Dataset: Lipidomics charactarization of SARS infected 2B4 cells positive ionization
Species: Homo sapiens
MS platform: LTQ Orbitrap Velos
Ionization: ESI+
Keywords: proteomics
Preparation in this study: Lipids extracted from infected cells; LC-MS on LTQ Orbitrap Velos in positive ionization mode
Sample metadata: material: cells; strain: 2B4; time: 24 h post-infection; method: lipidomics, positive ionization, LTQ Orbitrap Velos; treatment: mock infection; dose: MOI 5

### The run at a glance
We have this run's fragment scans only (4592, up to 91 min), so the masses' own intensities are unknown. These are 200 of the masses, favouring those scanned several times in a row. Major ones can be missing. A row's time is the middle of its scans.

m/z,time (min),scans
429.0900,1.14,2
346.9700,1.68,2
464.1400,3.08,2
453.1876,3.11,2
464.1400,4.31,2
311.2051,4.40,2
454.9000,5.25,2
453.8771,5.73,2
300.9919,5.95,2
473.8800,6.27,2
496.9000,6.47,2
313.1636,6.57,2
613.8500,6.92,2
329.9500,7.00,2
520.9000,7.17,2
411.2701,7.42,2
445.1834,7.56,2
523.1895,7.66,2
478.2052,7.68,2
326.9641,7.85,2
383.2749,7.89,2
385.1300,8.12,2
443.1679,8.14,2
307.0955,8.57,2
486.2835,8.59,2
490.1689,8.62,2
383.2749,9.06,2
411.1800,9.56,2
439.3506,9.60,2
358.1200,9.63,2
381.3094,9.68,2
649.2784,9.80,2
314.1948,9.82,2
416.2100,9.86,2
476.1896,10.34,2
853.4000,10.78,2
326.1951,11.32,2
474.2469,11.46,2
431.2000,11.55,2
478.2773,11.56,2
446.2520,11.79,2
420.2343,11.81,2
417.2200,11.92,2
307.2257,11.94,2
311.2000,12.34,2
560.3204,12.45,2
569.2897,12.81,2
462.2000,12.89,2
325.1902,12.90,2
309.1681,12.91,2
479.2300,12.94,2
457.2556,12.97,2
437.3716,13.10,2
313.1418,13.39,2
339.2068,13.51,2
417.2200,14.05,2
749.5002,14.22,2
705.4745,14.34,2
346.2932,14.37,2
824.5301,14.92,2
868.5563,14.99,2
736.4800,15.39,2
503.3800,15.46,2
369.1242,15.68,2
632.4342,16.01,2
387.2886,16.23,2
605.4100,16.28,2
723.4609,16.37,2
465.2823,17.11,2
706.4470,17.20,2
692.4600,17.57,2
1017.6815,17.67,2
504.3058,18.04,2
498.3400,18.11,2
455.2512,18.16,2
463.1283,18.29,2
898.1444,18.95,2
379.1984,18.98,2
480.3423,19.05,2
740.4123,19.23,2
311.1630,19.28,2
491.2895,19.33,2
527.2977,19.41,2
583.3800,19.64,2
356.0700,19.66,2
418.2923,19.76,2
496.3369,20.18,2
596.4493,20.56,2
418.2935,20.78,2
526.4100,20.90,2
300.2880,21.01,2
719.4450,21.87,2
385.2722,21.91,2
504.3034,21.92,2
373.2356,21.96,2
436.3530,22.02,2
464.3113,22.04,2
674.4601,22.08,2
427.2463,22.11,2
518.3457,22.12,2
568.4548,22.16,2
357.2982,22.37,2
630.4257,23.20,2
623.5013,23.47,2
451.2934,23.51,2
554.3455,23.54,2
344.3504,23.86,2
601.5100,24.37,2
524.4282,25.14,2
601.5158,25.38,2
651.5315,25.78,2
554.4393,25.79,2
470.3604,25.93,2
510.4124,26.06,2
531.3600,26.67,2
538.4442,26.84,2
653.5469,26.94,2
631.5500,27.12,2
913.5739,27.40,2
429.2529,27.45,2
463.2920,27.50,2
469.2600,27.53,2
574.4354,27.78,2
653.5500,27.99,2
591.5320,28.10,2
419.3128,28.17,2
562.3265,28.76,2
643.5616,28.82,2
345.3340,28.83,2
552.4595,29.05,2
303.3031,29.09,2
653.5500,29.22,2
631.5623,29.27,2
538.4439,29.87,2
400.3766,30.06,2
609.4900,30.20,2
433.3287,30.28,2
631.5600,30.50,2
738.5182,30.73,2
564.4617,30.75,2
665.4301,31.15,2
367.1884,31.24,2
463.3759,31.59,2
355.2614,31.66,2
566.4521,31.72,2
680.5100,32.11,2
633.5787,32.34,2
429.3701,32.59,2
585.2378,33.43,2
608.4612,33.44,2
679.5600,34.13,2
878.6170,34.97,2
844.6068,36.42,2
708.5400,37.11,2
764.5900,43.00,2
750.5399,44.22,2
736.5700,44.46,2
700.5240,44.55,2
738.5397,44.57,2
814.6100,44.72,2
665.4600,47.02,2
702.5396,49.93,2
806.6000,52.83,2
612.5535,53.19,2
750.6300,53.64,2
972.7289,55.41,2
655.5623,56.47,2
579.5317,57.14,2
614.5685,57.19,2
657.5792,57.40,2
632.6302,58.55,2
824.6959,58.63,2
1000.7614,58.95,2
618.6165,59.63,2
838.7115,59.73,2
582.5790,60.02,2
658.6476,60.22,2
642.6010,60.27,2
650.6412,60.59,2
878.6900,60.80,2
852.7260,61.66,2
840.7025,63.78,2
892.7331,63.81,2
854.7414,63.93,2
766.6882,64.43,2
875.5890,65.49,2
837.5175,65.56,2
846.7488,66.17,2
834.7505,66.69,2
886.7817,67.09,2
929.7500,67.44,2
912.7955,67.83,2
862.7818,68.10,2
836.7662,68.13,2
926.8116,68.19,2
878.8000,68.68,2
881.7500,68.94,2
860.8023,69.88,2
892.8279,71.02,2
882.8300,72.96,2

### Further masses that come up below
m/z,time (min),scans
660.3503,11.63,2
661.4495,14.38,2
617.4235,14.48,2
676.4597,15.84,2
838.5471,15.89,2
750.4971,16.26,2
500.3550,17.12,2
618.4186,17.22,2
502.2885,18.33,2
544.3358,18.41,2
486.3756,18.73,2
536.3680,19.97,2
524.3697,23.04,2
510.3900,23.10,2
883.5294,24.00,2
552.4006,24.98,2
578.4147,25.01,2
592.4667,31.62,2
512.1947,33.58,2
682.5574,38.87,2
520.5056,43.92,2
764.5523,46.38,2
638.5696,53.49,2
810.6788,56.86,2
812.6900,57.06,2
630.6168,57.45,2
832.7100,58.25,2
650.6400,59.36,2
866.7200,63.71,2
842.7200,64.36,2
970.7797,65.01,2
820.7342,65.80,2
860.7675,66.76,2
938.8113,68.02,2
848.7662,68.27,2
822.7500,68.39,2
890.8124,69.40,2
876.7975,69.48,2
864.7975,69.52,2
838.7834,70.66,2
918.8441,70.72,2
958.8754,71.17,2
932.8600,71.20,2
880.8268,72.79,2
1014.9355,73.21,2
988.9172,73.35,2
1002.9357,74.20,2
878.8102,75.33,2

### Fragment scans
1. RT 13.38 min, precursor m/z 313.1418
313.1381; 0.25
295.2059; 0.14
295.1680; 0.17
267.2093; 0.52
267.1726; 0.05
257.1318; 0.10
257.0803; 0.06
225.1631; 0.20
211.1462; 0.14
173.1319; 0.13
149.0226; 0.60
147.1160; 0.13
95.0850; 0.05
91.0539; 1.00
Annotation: [M+H]+ of C19H20O4; probably Benzyl butyl phthalate, CCCCOC(=O)c1ccccc1C(=O)OCc1ccccc1 or a near isomer. Estimated probability 0.71. Class: Benzene and substituted derivatives.
Annotated peaks: m/z 91.0539 C7H7+ | m/z 95.0850 C7H11+ | m/z 147.1160 C11H15+ | m/z 149.0226 C8H5O3+ | m/z 173.1319 C13H17+ | m/z 225.1631 C17H21+ (C2O4 lost) | m/z 257.0803 C15H13O4+ (C4H8 lost)

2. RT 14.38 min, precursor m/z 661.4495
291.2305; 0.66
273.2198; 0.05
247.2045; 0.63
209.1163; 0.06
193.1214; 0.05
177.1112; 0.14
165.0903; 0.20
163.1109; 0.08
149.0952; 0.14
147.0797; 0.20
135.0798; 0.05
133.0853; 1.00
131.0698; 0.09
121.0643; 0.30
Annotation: Tentatively CCCCCCCCCc1ccc(OCCOCCOCCOCCOCCOCCOCCOCCOCCOCCO)cc1 or a related isomer (C35H64O11, [M+H]+). Estimated probability 0.52.
Annotated peaks: m/z 121.0643 C8H9O+ | m/z 131.0698 C6H11O3+ | m/z 133.0853 C6H13O3+ | m/z 135.0798 C9H11O+ | m/z 147.0797 C10H11O+ | m/z 149.0952 C10H13O+ | m/z 163.1109 C11H15O+ | m/z 165.0903 C10H13O2+ | m/z 177.1112 C8H17O4+ | m/z 193.1214 C12H17O2+ | m/z 209.1163 C12H17O3+ | m/z 247.2045 C17H27O+ | m/z 273.2198 C19H29O+ | m/z 291.2305 C19H31O2+
Chance of each structure for C35H64O11 [M+H]+: CCCCCCCCCc1ccc(OCCOCCOCCOCCOCCOCCOCCOCCOCCOCCO)cc1 41% | CCCCCCCCCc1ccccc1OCCOCCOCCOCCOCCOCCOCCOCCOCCOCCO 4% | not listed 55%

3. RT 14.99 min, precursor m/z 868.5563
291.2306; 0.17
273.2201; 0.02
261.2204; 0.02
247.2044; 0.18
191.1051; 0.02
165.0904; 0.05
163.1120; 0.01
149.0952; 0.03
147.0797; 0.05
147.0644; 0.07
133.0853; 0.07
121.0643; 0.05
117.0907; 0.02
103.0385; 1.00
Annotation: Likely CCCCCCCCCc1ccc(OCCOCCOCCOCCOCCOCCOCCOCCOCCOCCOCCOCCOCCOCC(=O)O)cc1 (C43H78O16, [M+NH4]+). Estimated probability 0.75.
Annotated peaks: m/z 103.0385 C4H7O3+ from *CCOCC(=O)O | m/z 121.0643 C8H9O+ | m/z 133.0853 C6H13O3+ | m/z 147.0644 C6H11O4+ from *CCOCCOCC(=O)O | m/z 147.0797 C10H11O+ | m/z 165.0904 C10H13O2+ | m/z 247.2044 C17H27O+ from *CCOc1ccc(CCCCCCCCC)cc1 | m/z 291.2306 C19H31O2+ from *CCOCCOc1ccc(CCCCCCCCC)cc1
Chance of each structure for C43H78O16 [M+NH4]+: CCCCCCCCCc1ccc(OCCOCCOCCOCCOCCOCCOCCOCCOCCOCCOCCOCCOCCOCC(=O)O)cc1 75% | CCC(C)CCC(CC)c1ccc(OCCOCCOCCOCCOCCOCCOCCOCCOCCOCCOCCOCCOCCOCC(=O)O)cc1 5% | not listed 20%

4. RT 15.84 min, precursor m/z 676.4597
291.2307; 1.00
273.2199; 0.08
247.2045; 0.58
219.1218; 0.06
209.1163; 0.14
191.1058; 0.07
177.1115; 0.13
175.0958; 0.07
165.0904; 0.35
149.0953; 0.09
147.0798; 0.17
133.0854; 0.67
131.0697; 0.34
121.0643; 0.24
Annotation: Tentatively CCCCCCCCCc1ccc(OCCOCCOCCOCCOCCOCCOCCOCCOCCOCC=O)cc1 or a related isomer (C35H62O11, [M+NH4]+). Estimated probability 0.52. Class: Phenol ethers.
Annotated peaks: m/z 121.0643 C8H9O+ | m/z 131.0697 C6H11O3+ | m/z 133.0854 C6H13O3+ | m/z 147.0798 C10H11O+ | m/z 149.0953 C10H13O+ | m/z 165.0904 C10H13O2+ | m/z 175.0958 C8H15O4+ | m/z 177.1115 C8H17O4+ | m/z 191.1058 C12H15O2+ | m/z 209.1163 C12H17O3+ | m/z 219.1218 C10H19O5+ | m/z 247.2045 C17H27O+ | m/z 273.2199 C19H29O+ | m/z 291.2307 C19H31O2+

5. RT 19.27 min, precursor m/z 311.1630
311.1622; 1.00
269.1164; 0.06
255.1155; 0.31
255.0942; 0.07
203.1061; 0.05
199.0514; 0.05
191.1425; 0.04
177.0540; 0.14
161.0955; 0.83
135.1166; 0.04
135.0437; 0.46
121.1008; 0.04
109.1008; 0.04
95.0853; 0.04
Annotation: Formula C20H22O3, ion [M+H]+. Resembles Avobenzone (COc1ccc(C(=O)CC(=O)c2ccc(C(C)(C)C)cc2)cc1) but not peak for peak; possibly an isomer. Compound class: Phenylpropanoids and polyketides > Linear 1,3-diarylpropanoids.
Annotated peaks: m/z 95.0853 C7H11+ | m/z 109.1008 C8H13+ | m/z 121.1008 C9H13+ | m/z 135.0437 C8H7O2+ | m/z 135.1166 C10H15+ | m/z 161.0955 C11H13O+ | m/z 177.0540 C10H9O3+ | m/z 203.1061 C13H15O2+ | m/z 311.1622 precursor

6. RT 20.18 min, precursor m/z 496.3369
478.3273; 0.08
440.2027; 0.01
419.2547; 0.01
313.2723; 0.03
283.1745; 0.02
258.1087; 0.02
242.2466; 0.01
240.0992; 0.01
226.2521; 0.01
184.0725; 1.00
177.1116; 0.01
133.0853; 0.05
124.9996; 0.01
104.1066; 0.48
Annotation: LPC 16:0, C24H50NO7P, [M+H]+; lysophosphatidylcholine by its class-specific fragments.
Annotated peaks: m/z 104.1066 C5H14NO+ | m/z 184.0725 C5H15NO4P+ | m/z 478.3273 C24H49NO6P+ (H2O lost)

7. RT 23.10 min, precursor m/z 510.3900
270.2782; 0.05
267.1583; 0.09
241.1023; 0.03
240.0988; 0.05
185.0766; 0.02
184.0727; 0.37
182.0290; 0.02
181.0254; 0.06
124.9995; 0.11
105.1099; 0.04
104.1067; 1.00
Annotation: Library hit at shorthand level: LPC O-18:0 | C26H56NO6P | [M+H]+. Class: ether lysophosphatidylcholine.
Annotated peaks: m/z 104.1067 C5H14NO+ | m/z 124.9995 C2H6O4P+ | m/z 181.0254 C5H10O5P+ | m/z 184.0727 C5H15NO4P+ | m/z 240.0988 C8H19NO5P+

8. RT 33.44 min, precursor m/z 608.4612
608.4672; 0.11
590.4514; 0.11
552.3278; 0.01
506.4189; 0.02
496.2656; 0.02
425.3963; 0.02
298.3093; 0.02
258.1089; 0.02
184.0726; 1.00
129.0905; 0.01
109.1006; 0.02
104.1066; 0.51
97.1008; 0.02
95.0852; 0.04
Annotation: Fragments are those of a lysophosphatidylcholine. Mass fits LPC 24:0, C32H66NO7P, as [M+H]+. Branching and the place of the chain on the backbone are not determined.
Annotated peaks: m/z 104.1066 C5H14NO+ | m/z 184.0726 C5H15NO4P+ | m/z 590.4514 C32H65NO6P+ (H2O lost) | m/z 608.4672 precursor

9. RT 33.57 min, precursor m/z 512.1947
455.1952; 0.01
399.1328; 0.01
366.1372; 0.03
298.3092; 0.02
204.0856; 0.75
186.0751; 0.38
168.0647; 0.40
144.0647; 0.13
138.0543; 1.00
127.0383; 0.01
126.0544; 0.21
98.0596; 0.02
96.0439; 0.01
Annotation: Tentatively globo-H, CC(=O)NC1C(O)OC(CO)C(O)C1OC1OC(CO)C(O)C(O)C1OC1OC(C)C(O)C(O)C1O or a related isomer (C20H35NO15, [M+H-H2O]+). Estimated probability 0.52. Class: Organooxygen compounds.
Annotated peaks: m/z 126.0544 C6H8NO2+ | m/z 138.0543 C7H8NO2+ | m/z 144.0647 C6H10NO3+ | m/z 168.0647 C8H10NO3+ | m/z 186.0751 C8H12NO4+ | m/z 204.0856 C8H14NO5+
Chance of each structure for C20H35NO15 [M+H-H2O]+: globo-H, CC(=O)NC1C(O)OC(CO)C(O)C1OC1OC(CO)C(O)C(O)C1OC1OC(C)C(O)C(O)C1O 27% | Glycan Le-X Trisaccharide, CC(=O)NC1C(O)OC(CO)C(OC2OC(CO)C(O)C(O)C2O)C1OC1OC(C)C(O)C(O)C1O 8% | Glycan Le-A Trisaccharide, CC(=O)NC1C(O)OC(CO)C(OC2OC(C)C(O)C(O)C2O)C1OC1OC(CO)C(O)C(O)C1O 6% | not listed 59%

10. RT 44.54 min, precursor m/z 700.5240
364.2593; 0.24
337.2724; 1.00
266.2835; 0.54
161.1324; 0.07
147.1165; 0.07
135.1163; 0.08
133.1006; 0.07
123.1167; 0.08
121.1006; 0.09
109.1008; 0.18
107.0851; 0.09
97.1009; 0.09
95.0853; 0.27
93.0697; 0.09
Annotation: [M+H]+ of PE O-34:3, C39H74NO7P; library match, given at the level the spectrum supports. Sum composition; the individual chains are not resolved. Class: ether phosphatidylethanolamine.
Annotated peaks: m/z 93.0697 C7H9+ | m/z 95.0853 C7H11+ | m/z 97.1009 C7H13+ | m/z 107.0851 C8H11+ | m/z 109.1008 C8H13+ | m/z 121.1006 C9H13+ | m/z 123.1167 C9H15+ | m/z 133.1006 C10H13+ | m/z 135.1163 C10H15+ | m/z 147.1165 C11H15+ | m/z 161.1324 C12H17+ | m/z 266.2835 C18H36N+ | m/z 337.2724 C21H37O3+ | m/z 364.2593 C18H39NO4P+

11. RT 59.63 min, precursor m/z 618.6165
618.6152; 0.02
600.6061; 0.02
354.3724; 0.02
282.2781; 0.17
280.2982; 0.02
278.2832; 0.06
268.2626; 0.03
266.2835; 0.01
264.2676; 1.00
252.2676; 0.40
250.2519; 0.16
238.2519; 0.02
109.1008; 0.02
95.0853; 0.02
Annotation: The fragments point to ceramide: Cer 18:1;O2/23:0, C41H81NO3, [M+H-H2O]+. Double-bond positions are not determined.
Annotated peaks: m/z 250.2519 C17H32N+ | m/z 252.2676 C17H34N+ | m/z 264.2676 C18H34N+ | m/z 278.2832 C19H36N+ | m/z 282.2781 C18H36NO+ | m/z 618.6152 precursor

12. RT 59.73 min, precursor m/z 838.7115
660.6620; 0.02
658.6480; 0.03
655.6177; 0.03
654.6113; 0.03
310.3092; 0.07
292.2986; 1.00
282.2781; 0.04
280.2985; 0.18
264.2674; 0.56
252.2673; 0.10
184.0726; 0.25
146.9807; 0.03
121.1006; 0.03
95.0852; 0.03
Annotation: Level 3: HexCer 44:2;O2 | C50H95NO8 | [M+H]+. Only the total of carbons and double bonds is known.
Annotated peaks: m/z 252.2673 C17H34N+ | m/z 264.2674 C18H34N+ | m/z 280.2985 C19H38N+ | m/z 292.2986 C20H38N+ | m/z 310.3092 C20H40NO+

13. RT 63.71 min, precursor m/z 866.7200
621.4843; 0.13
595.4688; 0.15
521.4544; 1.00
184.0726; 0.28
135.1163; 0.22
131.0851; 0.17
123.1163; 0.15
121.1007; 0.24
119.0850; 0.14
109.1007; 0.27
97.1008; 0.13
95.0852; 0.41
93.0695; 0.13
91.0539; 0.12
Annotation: Level 3: TG 52:7 | C55H92O6 | [M+NH4]+. Sum composition; the individual chains are not resolved.
Annotated peaks: m/z 91.0539 C7H7+ | m/z 93.0695 C7H9+ | m/z 95.0852 C7H11+ | m/z 97.1008 C7H13+ | m/z 109.1007 C8H13+ | m/z 119.0850 C9H11+ | m/z 121.1007 C9H13+ | m/z 123.1163 C9H15+ | m/z 131.0851 C10H11+ | m/z 135.1163 C10H15+ | m/z 521.4544 C33H61O4+ | m/z 595.4688 C39H63O4+ | m/z 621.4843 C41H65O4+

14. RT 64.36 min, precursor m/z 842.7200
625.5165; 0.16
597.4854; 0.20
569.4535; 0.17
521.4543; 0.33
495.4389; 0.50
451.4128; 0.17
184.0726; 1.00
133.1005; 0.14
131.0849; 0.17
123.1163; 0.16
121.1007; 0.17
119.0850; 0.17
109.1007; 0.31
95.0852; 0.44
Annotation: [M+NH4]+ of TG 50:5, C53H92O6 (rule-based lipid annotation). Sum composition; the individual chains are not resolved.
Annotated peaks: m/z 95.0852 C7H11+ | m/z 109.1007 C8H13+ | m/z 119.0850 C9H11+ | m/z 121.1007 C9H13+ | m/z 123.1163 C9H15+ | m/z 131.0849 C10H11+ | m/z 133.1005 C10H13+ | m/z 451.4128 C29H55O3+ | m/z 495.4389 C31H59O4+ | m/z 521.4543 C33H61O4+ | m/z 569.4535 C37H61O4+ | m/z 597.4854 C39H65O4+ | m/z 625.5165 C41H69O4+

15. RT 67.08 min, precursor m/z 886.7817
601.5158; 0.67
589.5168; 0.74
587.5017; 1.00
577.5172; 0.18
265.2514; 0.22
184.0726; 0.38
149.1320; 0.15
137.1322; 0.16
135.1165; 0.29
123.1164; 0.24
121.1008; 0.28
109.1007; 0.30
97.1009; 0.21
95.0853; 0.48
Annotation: triacylglycerol; TG 53:4; C56H100O6; [M+NH4]+.
Annotated peaks: m/z 95.0853 C7H11+ | m/z 97.1009 C7H13+ | m/z 109.1007 C8H13+ | m/z 121.1008 C9H13+ | m/z 123.1164 C9H15+ | m/z 135.1165 C10H15+ | m/z 137.1322 C10H17+ | m/z 149.1320 C11H17+ | m/z 265.2514 C18H33O+ | m/z 577.5172 C37H69O4+ | m/z 587.5017 C38H67O4+ | m/z 589.5168 C38H69O4+ | m/z 601.5158 C39H69O4+

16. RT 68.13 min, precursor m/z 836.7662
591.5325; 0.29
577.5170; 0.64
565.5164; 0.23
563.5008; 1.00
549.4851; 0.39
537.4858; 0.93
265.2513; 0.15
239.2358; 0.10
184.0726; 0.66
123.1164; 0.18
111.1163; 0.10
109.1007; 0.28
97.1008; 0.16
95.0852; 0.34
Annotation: Lipid: TG 49:1 (C52H98O6, [M+NH4]+). Sum composition; the individual chains are not resolved.
Annotated peaks: m/z 95.0852 C7H11+ | m/z 97.1008 C7H13+ | m/z 109.1007 C8H13+ | m/z 111.1163 C8H15+ | m/z 123.1164 C9H15+ | m/z 239.2358 C16H31O+ | m/z 265.2513 C18H33O+ | m/z 537.4858 C34H65O4+ | m/z 549.4851 C35H65O4+ | m/z 563.5008 C36H67O4+ | m/z 565.5164 C36H69O4+ | m/z 577.5170 C37H69O4+ | m/z 591.5325 C38H71O4+

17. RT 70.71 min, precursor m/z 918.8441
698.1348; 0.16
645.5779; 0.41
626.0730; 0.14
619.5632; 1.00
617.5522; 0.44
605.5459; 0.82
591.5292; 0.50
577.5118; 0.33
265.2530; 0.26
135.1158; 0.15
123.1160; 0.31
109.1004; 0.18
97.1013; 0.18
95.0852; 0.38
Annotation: Level 3: TG 55:2 | C58H108O6 | [M+NH4]+. Sum composition; the individual chains are not resolved.
Annotated peaks: m/z 95.0852 C7H11+ | m/z 97.1013 C7H13+ | m/z 109.1004 C8H13+ | m/z 123.1160 C9H15+ | m/z 135.1158 C10H15+ | m/z 605.5459 C39H73O4+ | m/z 619.5632 C40H75O4+ | m/z 645.5779 C42H77O4+

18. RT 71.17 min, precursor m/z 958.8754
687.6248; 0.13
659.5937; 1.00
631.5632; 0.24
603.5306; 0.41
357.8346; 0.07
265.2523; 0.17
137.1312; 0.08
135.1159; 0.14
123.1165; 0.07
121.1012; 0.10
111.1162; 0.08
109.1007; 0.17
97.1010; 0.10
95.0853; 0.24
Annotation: Lipid: TG 58:3 (C61H112O6, [M+NH4]+). Only the total of carbons and double bonds is known.
Annotated peaks: m/z 95.0853 C7H11+ | m/z 97.1010 C7H13+ | m/z 109.1007 C8H13+ | m/z 111.1162 C8H15+ | m/z 121.1012 C9H13+ | m/z 123.1165 C9H15+ | m/z 135.1159 C10H15+ | m/z 137.1312 C10H17+ | m/z 265.2523 C18H33O+ | m/z 603.5306 C39H71O4+ | m/z 631.5632 C41H75O4+ | m/z 659.5937 C43H79O4+ | m/z 687.6248 C45H83O4+

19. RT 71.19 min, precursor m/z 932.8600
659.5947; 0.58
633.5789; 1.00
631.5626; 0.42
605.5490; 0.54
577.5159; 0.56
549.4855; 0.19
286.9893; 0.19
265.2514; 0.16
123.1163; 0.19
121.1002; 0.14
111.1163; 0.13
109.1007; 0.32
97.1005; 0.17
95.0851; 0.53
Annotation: triacylglycerol; TG 56:2; C59H110O6; [M+NH4]+. Only the total of carbons and double bonds is known.
Annotated peaks: m/z 95.0851 C7H11+ | m/z 97.1005 C7H13+ | m/z 109.1007 C8H13+ | m/z 111.1163 C8H15+ | m/z 121.1002 C9H13+ | m/z 123.1163 C9H15+ | m/z 265.2514 C18H33O+ | m/z 549.4855 C35H65O4+ | m/z 577.5159 C37H69O4+ | m/z 605.5490 C39H73O4+ | m/z 631.5626 C41H75O4+ | m/z 633.5789 C41H77O4+ | m/z 659.5947 C43H79O4+

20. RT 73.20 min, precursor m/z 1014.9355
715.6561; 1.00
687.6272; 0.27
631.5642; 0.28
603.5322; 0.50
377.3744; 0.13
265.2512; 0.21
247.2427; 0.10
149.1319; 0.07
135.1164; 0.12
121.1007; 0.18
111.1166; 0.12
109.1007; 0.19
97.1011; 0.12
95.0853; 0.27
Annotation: triacylglycerol; TG 62:3; C65H120O6; [M+NH4]+.
Annotated peaks: m/z 95.0853 C7H11+ | m/z 97.1011 C7H13+ | m/z 109.1007 C8H13+ | m/z 111.1166 C8H15+ | m/z 121.1007 C9H13+ | m/z 135.1164 C10H15+ | m/z 149.1319 C11H17+ | m/z 265.2512 C18H33O+ | m/z 603.5322 C39H71O4+ | m/z 631.5642 C41H75O4+ | m/z 687.6272 C45H83O4+ | m/z 715.6561 C47H87O4+

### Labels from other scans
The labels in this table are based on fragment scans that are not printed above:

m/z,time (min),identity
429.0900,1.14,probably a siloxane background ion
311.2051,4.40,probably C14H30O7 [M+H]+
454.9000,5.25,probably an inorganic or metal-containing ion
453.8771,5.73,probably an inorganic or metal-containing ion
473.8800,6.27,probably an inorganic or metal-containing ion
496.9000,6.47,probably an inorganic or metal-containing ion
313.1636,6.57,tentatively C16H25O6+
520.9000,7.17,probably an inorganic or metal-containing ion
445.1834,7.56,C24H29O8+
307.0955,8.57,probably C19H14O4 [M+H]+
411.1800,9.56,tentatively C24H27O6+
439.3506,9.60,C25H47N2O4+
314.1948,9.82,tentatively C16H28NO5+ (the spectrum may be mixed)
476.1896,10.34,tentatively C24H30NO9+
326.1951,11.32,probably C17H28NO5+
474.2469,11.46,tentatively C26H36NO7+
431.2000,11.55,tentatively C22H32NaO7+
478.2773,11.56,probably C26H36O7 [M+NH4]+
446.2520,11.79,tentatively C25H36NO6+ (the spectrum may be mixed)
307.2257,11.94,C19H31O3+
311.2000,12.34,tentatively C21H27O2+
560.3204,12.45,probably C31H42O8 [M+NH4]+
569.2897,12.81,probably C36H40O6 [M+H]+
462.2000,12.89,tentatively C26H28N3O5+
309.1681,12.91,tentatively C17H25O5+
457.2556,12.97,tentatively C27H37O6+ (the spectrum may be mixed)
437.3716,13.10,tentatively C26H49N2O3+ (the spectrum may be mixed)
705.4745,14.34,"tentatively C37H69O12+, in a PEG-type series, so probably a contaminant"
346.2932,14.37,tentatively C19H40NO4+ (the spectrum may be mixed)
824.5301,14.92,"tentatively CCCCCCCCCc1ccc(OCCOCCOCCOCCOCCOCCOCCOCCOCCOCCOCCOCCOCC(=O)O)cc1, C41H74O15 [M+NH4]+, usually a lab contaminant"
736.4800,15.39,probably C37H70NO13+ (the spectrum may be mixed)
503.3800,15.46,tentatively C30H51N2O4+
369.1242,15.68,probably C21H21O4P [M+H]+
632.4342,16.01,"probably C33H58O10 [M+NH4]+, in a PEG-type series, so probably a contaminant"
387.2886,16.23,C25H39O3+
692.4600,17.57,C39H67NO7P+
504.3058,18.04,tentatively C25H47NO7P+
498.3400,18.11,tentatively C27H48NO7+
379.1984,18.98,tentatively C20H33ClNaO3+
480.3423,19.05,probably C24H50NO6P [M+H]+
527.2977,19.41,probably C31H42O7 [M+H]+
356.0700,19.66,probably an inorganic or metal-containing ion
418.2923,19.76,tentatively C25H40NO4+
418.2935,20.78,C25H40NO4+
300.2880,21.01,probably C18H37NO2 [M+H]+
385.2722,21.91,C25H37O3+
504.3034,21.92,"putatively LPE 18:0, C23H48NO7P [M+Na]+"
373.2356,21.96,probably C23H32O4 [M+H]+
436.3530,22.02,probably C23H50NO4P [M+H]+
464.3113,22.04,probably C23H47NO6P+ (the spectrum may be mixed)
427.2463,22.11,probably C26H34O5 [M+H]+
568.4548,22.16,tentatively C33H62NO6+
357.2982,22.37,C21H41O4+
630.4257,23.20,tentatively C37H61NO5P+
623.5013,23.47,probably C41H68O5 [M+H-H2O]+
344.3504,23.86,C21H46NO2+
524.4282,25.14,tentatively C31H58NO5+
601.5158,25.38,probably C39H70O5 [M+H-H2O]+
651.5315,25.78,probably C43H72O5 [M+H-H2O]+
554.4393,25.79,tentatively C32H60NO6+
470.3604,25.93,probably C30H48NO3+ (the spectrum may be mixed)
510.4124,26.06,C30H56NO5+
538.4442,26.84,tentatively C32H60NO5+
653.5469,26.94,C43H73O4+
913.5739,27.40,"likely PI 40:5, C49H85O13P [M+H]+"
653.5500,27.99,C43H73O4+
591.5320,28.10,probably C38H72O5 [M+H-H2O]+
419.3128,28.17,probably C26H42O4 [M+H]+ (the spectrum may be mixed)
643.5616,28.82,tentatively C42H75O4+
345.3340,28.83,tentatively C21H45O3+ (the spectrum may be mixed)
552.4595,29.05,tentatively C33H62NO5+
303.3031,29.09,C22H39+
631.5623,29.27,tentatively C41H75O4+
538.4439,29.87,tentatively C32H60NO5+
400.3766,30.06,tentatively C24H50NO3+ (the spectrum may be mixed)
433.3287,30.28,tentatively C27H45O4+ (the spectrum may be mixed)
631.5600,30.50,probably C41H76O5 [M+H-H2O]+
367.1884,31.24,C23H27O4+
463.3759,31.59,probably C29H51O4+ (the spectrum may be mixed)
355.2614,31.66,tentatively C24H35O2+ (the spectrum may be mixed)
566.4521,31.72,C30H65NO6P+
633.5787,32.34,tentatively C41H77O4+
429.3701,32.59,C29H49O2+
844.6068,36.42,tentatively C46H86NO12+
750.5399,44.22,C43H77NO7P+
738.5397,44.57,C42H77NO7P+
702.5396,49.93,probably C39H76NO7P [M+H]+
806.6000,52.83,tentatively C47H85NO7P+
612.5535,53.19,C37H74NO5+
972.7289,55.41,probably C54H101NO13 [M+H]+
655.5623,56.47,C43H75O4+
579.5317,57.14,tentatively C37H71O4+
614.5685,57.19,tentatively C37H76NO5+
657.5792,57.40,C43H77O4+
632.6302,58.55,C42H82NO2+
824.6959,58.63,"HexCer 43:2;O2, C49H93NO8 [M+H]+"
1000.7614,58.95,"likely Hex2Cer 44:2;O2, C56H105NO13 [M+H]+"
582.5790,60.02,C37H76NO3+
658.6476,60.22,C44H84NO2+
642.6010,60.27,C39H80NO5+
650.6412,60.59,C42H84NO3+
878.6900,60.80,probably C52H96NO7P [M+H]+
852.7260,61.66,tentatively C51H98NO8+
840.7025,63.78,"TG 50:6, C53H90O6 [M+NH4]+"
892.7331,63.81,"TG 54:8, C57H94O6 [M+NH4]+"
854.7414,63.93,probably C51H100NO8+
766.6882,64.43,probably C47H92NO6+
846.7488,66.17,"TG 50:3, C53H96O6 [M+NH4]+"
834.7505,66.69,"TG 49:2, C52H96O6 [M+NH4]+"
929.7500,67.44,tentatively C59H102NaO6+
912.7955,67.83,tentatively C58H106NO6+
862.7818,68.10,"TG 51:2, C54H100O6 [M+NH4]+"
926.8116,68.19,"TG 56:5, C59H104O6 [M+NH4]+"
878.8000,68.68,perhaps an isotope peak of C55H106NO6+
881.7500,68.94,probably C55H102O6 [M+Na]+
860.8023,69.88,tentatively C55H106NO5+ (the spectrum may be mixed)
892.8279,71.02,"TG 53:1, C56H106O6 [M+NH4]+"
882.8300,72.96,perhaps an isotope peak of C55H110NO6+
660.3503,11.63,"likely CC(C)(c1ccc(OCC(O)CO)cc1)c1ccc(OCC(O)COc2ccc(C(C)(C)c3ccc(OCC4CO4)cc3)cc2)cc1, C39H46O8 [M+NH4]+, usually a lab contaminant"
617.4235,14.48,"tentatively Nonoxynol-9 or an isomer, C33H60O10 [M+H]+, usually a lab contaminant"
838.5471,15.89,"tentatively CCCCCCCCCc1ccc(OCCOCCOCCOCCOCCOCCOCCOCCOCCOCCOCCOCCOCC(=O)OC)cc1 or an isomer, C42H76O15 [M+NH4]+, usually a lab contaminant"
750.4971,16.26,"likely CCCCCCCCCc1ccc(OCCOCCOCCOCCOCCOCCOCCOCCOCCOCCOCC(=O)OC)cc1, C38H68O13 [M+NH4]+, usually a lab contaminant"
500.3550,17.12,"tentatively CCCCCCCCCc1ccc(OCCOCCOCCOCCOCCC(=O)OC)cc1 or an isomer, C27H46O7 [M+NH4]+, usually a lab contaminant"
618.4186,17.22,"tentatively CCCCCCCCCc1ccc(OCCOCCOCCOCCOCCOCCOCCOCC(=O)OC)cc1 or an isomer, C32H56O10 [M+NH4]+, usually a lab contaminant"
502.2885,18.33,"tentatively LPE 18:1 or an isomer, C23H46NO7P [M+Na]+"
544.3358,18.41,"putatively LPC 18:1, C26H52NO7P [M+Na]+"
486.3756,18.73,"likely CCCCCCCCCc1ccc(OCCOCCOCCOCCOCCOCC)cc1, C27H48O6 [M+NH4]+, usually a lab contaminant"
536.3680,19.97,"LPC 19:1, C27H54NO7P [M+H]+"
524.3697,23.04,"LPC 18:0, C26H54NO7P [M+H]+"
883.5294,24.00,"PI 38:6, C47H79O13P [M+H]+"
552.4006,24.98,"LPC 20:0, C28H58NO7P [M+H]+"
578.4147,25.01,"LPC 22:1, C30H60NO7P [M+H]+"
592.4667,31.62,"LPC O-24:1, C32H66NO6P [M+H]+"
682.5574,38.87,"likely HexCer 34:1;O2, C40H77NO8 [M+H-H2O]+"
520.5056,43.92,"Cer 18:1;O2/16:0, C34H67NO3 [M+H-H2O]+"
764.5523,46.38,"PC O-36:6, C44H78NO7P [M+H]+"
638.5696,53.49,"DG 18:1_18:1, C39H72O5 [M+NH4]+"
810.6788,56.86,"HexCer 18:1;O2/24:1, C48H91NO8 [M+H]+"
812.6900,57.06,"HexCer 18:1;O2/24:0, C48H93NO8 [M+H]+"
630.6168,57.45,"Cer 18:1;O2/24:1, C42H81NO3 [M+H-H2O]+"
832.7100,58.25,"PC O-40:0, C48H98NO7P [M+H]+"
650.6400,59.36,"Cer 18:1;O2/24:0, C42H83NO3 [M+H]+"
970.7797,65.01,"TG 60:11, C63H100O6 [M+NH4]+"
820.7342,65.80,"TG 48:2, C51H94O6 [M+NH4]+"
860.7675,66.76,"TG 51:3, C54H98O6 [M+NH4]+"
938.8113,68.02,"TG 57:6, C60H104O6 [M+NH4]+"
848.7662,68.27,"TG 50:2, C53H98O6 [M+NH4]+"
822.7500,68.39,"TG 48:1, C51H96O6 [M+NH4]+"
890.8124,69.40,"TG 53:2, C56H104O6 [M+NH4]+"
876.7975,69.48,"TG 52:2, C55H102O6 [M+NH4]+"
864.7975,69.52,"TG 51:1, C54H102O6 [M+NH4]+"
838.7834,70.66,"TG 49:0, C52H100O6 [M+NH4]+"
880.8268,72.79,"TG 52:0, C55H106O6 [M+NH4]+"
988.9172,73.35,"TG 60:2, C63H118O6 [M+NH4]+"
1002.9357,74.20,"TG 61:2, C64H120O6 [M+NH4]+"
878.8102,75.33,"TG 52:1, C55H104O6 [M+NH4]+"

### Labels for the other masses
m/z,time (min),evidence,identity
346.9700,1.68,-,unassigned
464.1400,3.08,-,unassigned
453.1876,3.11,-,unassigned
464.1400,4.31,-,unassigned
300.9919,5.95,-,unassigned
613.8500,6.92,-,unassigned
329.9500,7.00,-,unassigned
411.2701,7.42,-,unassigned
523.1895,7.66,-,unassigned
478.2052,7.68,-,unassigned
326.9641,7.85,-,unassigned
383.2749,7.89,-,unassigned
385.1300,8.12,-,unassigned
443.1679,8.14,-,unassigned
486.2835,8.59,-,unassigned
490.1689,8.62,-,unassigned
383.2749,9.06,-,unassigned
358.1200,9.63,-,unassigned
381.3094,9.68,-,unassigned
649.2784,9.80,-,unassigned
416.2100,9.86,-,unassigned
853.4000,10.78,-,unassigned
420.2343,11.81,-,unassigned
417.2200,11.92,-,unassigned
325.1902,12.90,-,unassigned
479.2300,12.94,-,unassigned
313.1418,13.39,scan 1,"likely Benzyl butyl phthalate or an isomer, C19H20O4 [M+H]+, usually a lab contaminant"
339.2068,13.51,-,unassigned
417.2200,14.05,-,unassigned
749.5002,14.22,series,"likely a PEG-type polymer or detergent, in a series with steps of C2H4O"
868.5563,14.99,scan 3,"likely CCCCCCCCCc1ccc(OCCOCCOCCOCCOCCOCCOCCOCCOCCOCCOCCOCCOCCOCC(=O)O)cc1, C43H78O16 [M+NH4]+, usually a lab contaminant"
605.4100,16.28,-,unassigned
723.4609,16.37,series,"likely a PEG-type polymer or detergent, in a series with steps of C2H4O"
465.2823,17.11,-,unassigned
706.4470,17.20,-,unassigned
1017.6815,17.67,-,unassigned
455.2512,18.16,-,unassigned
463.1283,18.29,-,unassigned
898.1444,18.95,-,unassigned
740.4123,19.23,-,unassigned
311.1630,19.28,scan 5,"tentatively Avobenzone or an isomer, C20H22O3 [M+H]+"
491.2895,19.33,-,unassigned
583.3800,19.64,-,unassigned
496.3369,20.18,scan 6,"LPC 16:0, C24H50NO7P [M+H]+"
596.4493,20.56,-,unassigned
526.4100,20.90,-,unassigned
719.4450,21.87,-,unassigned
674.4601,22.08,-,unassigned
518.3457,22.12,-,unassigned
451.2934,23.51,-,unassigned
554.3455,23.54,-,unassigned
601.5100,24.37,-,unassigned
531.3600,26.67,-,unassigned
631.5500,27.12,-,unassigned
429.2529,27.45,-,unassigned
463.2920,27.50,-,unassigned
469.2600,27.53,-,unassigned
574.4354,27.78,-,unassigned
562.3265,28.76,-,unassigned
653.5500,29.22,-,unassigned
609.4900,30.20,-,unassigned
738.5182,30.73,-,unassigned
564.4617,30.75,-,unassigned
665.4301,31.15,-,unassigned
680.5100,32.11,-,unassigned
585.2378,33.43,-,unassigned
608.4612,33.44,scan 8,"LPC 24:0, C32H66NO7P [M+H]+"
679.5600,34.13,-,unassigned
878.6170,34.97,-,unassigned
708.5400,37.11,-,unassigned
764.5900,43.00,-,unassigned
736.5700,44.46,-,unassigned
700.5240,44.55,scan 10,"putatively PE O-34:3, C39H74NO7P [M+H]+"
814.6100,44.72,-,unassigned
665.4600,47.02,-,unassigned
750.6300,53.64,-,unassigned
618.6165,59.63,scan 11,"Cer 18:1;O2/23:0, C41H81NO3 [M+H-H2O]+"
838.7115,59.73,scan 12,"HexCer 44:2;O2, C50H95NO8 [M+H]+"
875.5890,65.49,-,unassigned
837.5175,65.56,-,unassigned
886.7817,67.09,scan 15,"TG 53:4, C56H100O6 [M+NH4]+"
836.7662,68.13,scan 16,"TG 49:1, C52H98O6 [M+NH4]+"
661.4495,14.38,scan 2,"tentatively CCCCCCCCCc1ccc(OCCOCCOCCOCCOCCOCCOCCOCCOCCOCCO)cc1 or an isomer, C35H64O11 [M+H]+, usually a lab contaminant"
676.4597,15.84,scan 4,"tentatively CCCCCCCCCc1ccc(OCCOCCOCCOCCOCCOCCOCCOCCOCCOCC=O)cc1 or an isomer, C35H62O11 [M+NH4]+, usually a lab contaminant"
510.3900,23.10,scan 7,"putatively LPC O-18:0, C26H56NO6P [M+H]+"
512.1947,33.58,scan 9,"tentatively globo-H or an isomer, C20H35NO15 [M+H-H2O]+"
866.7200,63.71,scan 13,"TG 52:7, C55H92O6 [M+NH4]+"
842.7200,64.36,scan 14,"TG 50:5, C53H92O6 [M+NH4]+"
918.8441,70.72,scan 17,"TG 55:2, C58H108O6 [M+NH4]+"
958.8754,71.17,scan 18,"TG 58:3, C61H112O6 [M+NH4]+"
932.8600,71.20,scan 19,"TG 56:2, C59H110O6 [M+NH4]+"
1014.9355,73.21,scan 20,"TG 62:3, C65H120O6 [M+NH4]+"

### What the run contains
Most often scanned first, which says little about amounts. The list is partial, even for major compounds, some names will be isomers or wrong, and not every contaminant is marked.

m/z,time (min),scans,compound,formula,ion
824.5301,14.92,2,"tentatively CCCCCCCCCc1ccc(OCCOCCOCCOCCOCCOCCOCCOCCOCCOCCOCCOCCOCC(=O)O)cc1, usually a lab contaminant",C41H74O15,[M+NH4]+
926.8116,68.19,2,TG 56:5,C59H104O6,[M+NH4]+
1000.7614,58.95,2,likely Hex2Cer 44:2;O2,C56H105NO13,[M+H]+
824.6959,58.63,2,HexCer 43:2;O2,C49H93NO8,[M+H]+
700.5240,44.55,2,putatively PE O-34:3,C39H74NO7P,[M+H]+
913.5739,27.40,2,likely PI 40:5,C49H85O13P,[M+H]+
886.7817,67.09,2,TG 53:4,C56H100O6,[M+NH4]+
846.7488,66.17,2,TG 50:3,C53H96O6,[M+NH4]+
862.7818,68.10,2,TG 51:2,C54H100O6,[M+NH4]+
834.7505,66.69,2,TG 49:2,C52H96O6,[M+NH4]+
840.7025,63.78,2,TG 50:6,C53H90O6,[M+NH4]+
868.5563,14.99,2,"likely CCCCCCCCCc1ccc(OCCOCCOCCOCCOCCOCCOCCOCCOCCOCCOCCOCCOCCOCC(=O)O)cc1, usually a lab contaminant",C43H78O16,[M+NH4]+
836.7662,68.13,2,TG 49:1,C52H98O6,[M+NH4]+
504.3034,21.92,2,putatively LPE 18:0,C23H48NO7P,[M+Na]+
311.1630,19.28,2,tentatively Avobenzone or an isomer,C20H22O3,[M+H]+
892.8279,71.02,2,TG 53:1,C56H106O6,[M+NH4]+
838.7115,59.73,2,HexCer 44:2;O2,C50H95NO8,[M+H]+
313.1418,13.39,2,"likely Benzyl butyl phthalate or an isomer, usually a lab contaminant",C19H20O4,[M+H]+
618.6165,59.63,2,Cer 18:1;O2/23:0,C41H81NO3,[M+H-H2O]+
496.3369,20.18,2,LPC 16:0,C24H50NO7P,[M+H]+
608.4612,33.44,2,LPC 24:0,C32H66NO7P,[M+H]+
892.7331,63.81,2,TG 54:8,C57H94O6,[M+NH4]+
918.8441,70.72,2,TG 55:2,C58H108O6,[M+NH4]+
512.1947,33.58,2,tentatively globo-H or an isomer,C20H35NO15,[M+H-H2O]+
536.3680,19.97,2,LPC 19:1,C27H54NO7P,[M+H]+
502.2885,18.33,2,tentatively LPE 18:1 or an isomer,C23H46NO7P,[M+Na]+
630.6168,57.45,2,Cer 18:1;O2/24:1,C42H81NO3,[M+H-H2O]+
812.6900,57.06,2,HexCer 18:1;O2/24:0,C48H93NO8,[M+H]+
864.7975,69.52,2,TG 51:1,C54H102O6,[M+NH4]+
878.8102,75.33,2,TG 52:1,C55H104O6,[M+NH4]+
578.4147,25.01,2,LPC 22:1,C30H60NO7P,[M+H]+
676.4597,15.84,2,"tentatively CCCCCCCCCc1ccc(OCCOCCOCCOCCOCCOCCOCCOCCOCCOCC=O)cc1 or an isomer, usually a lab contaminant",C35H62O11,[M+NH4]+
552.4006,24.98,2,LPC 20:0,C28H58NO7P,[M+H]+
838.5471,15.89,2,"tentatively CCCCCCCCCc1ccc(OCCOCCOCCOCCOCCOCCOCCOCCOCCOCCOCCOCCOCC(=O)OC)cc1 or an isomer, usually a lab contaminant",C42H76O15,[M+NH4]+
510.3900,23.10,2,putatively LPC O-18:0,C26H56NO6P,[M+H]+
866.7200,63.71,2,TG 52:7,C55H92O6,[M+NH4]+
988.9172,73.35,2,TG 60:2,C63H118O6,[M+NH4]+
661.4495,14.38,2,"tentatively CCCCCCCCCc1ccc(OCCOCCOCCOCCOCCOCCOCCOCCOCCOCCO)cc1 or an isomer, usually a lab contaminant",C35H64O11,[M+H]+
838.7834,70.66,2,TG 49:0,C52H100O6,[M+NH4]+
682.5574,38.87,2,likely HexCer 34:1;O2,C40H77NO8,[M+H-H2O]+
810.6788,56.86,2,HexCer 18:1;O2/24:1,C48H91NO8,[M+H]+
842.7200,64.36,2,TG 50:5,C53H92O6,[M+NH4]+
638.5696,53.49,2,DG 18:1_18:1,C39H72O5,[M+NH4]+
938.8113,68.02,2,TG 57:6,C60H104O6,[M+NH4]+
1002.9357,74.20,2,TG 61:2,C64H120O6,[M+NH4]+
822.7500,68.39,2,TG 48:1,C51H96O6,[M+NH4]+
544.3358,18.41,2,putatively LPC 18:1,C26H52NO7P,[M+Na]+
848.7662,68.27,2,TG 50:2,C53H98O6,[M+NH4]+
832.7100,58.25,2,PC O-40:0,C48H98NO7P,[M+H]+
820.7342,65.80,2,TG 48:2,C51H94O6,[M+NH4]+
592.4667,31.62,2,LPC O-24:1,C32H66NO6P,[M+H]+
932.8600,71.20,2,TG 56:2,C59H110O6,[M+NH4]+
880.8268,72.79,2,TG 52:0,C55H106O6,[M+NH4]+
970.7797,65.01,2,TG 60:11,C63H100O6,[M+NH4]+
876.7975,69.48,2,TG 52:2,C55H102O6,[M+NH4]+
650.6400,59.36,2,Cer 18:1;O2/24:0,C42H83NO3,[M+H]+
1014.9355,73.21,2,TG 62:3,C65H120O6,[M+NH4]+
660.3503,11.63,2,"likely CC(C)(c1ccc(OCC(O)CO)cc1)c1ccc(OCC(O)COc2ccc(C(C)(C)c3ccc(OCC4CO4)cc3)cc2)cc1, usually a lab contaminant",C39H46O8,[M+NH4]+
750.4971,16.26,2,"likely CCCCCCCCCc1ccc(OCCOCCOCCOCCOCCOCCOCCOCCOCCOCCOCC(=O)OC)cc1, usually a lab contaminant",C38H68O13,[M+NH4]+
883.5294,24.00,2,PI 38:6,C47H79O13P,[M+H]+
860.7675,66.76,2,TG 51:3,C54H98O6,[M+NH4]+
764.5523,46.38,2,PC O-36:6,C44H78NO7P,[M+H]+
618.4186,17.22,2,"tentatively CCCCCCCCCc1ccc(OCCOCCOCCOCCOCCOCCOCCOCC(=O)OC)cc1 or an isomer, usually a lab contaminant",C32H56O10,[M+NH4]+
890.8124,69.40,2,TG 53:2,C56H104O6,[M+NH4]+
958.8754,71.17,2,TG 58:3,C61H112O6,[M+NH4]+
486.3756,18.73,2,"likely CCCCCCCCCc1ccc(OCCOCCOCCOCCOCCOCC)cc1, usually a lab contaminant",C27H48O6,[M+NH4]+
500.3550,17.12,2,"tentatively CCCCCCCCCc1ccc(OCCOCCOCCOCCOCCC(=O)OC)cc1 or an isomer, usually a lab contaminant",C27H46O7,[M+NH4]+
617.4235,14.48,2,"tentatively Nonoxynol-9 or an isomer, usually a lab contaminant",C33H60O10,[M+H]+
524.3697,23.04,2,LPC 18:0,C26H54NO7P,[M+H]+
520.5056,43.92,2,Cer 18:1;O2/16:0,C34H67NO3,[M+H-H2O]+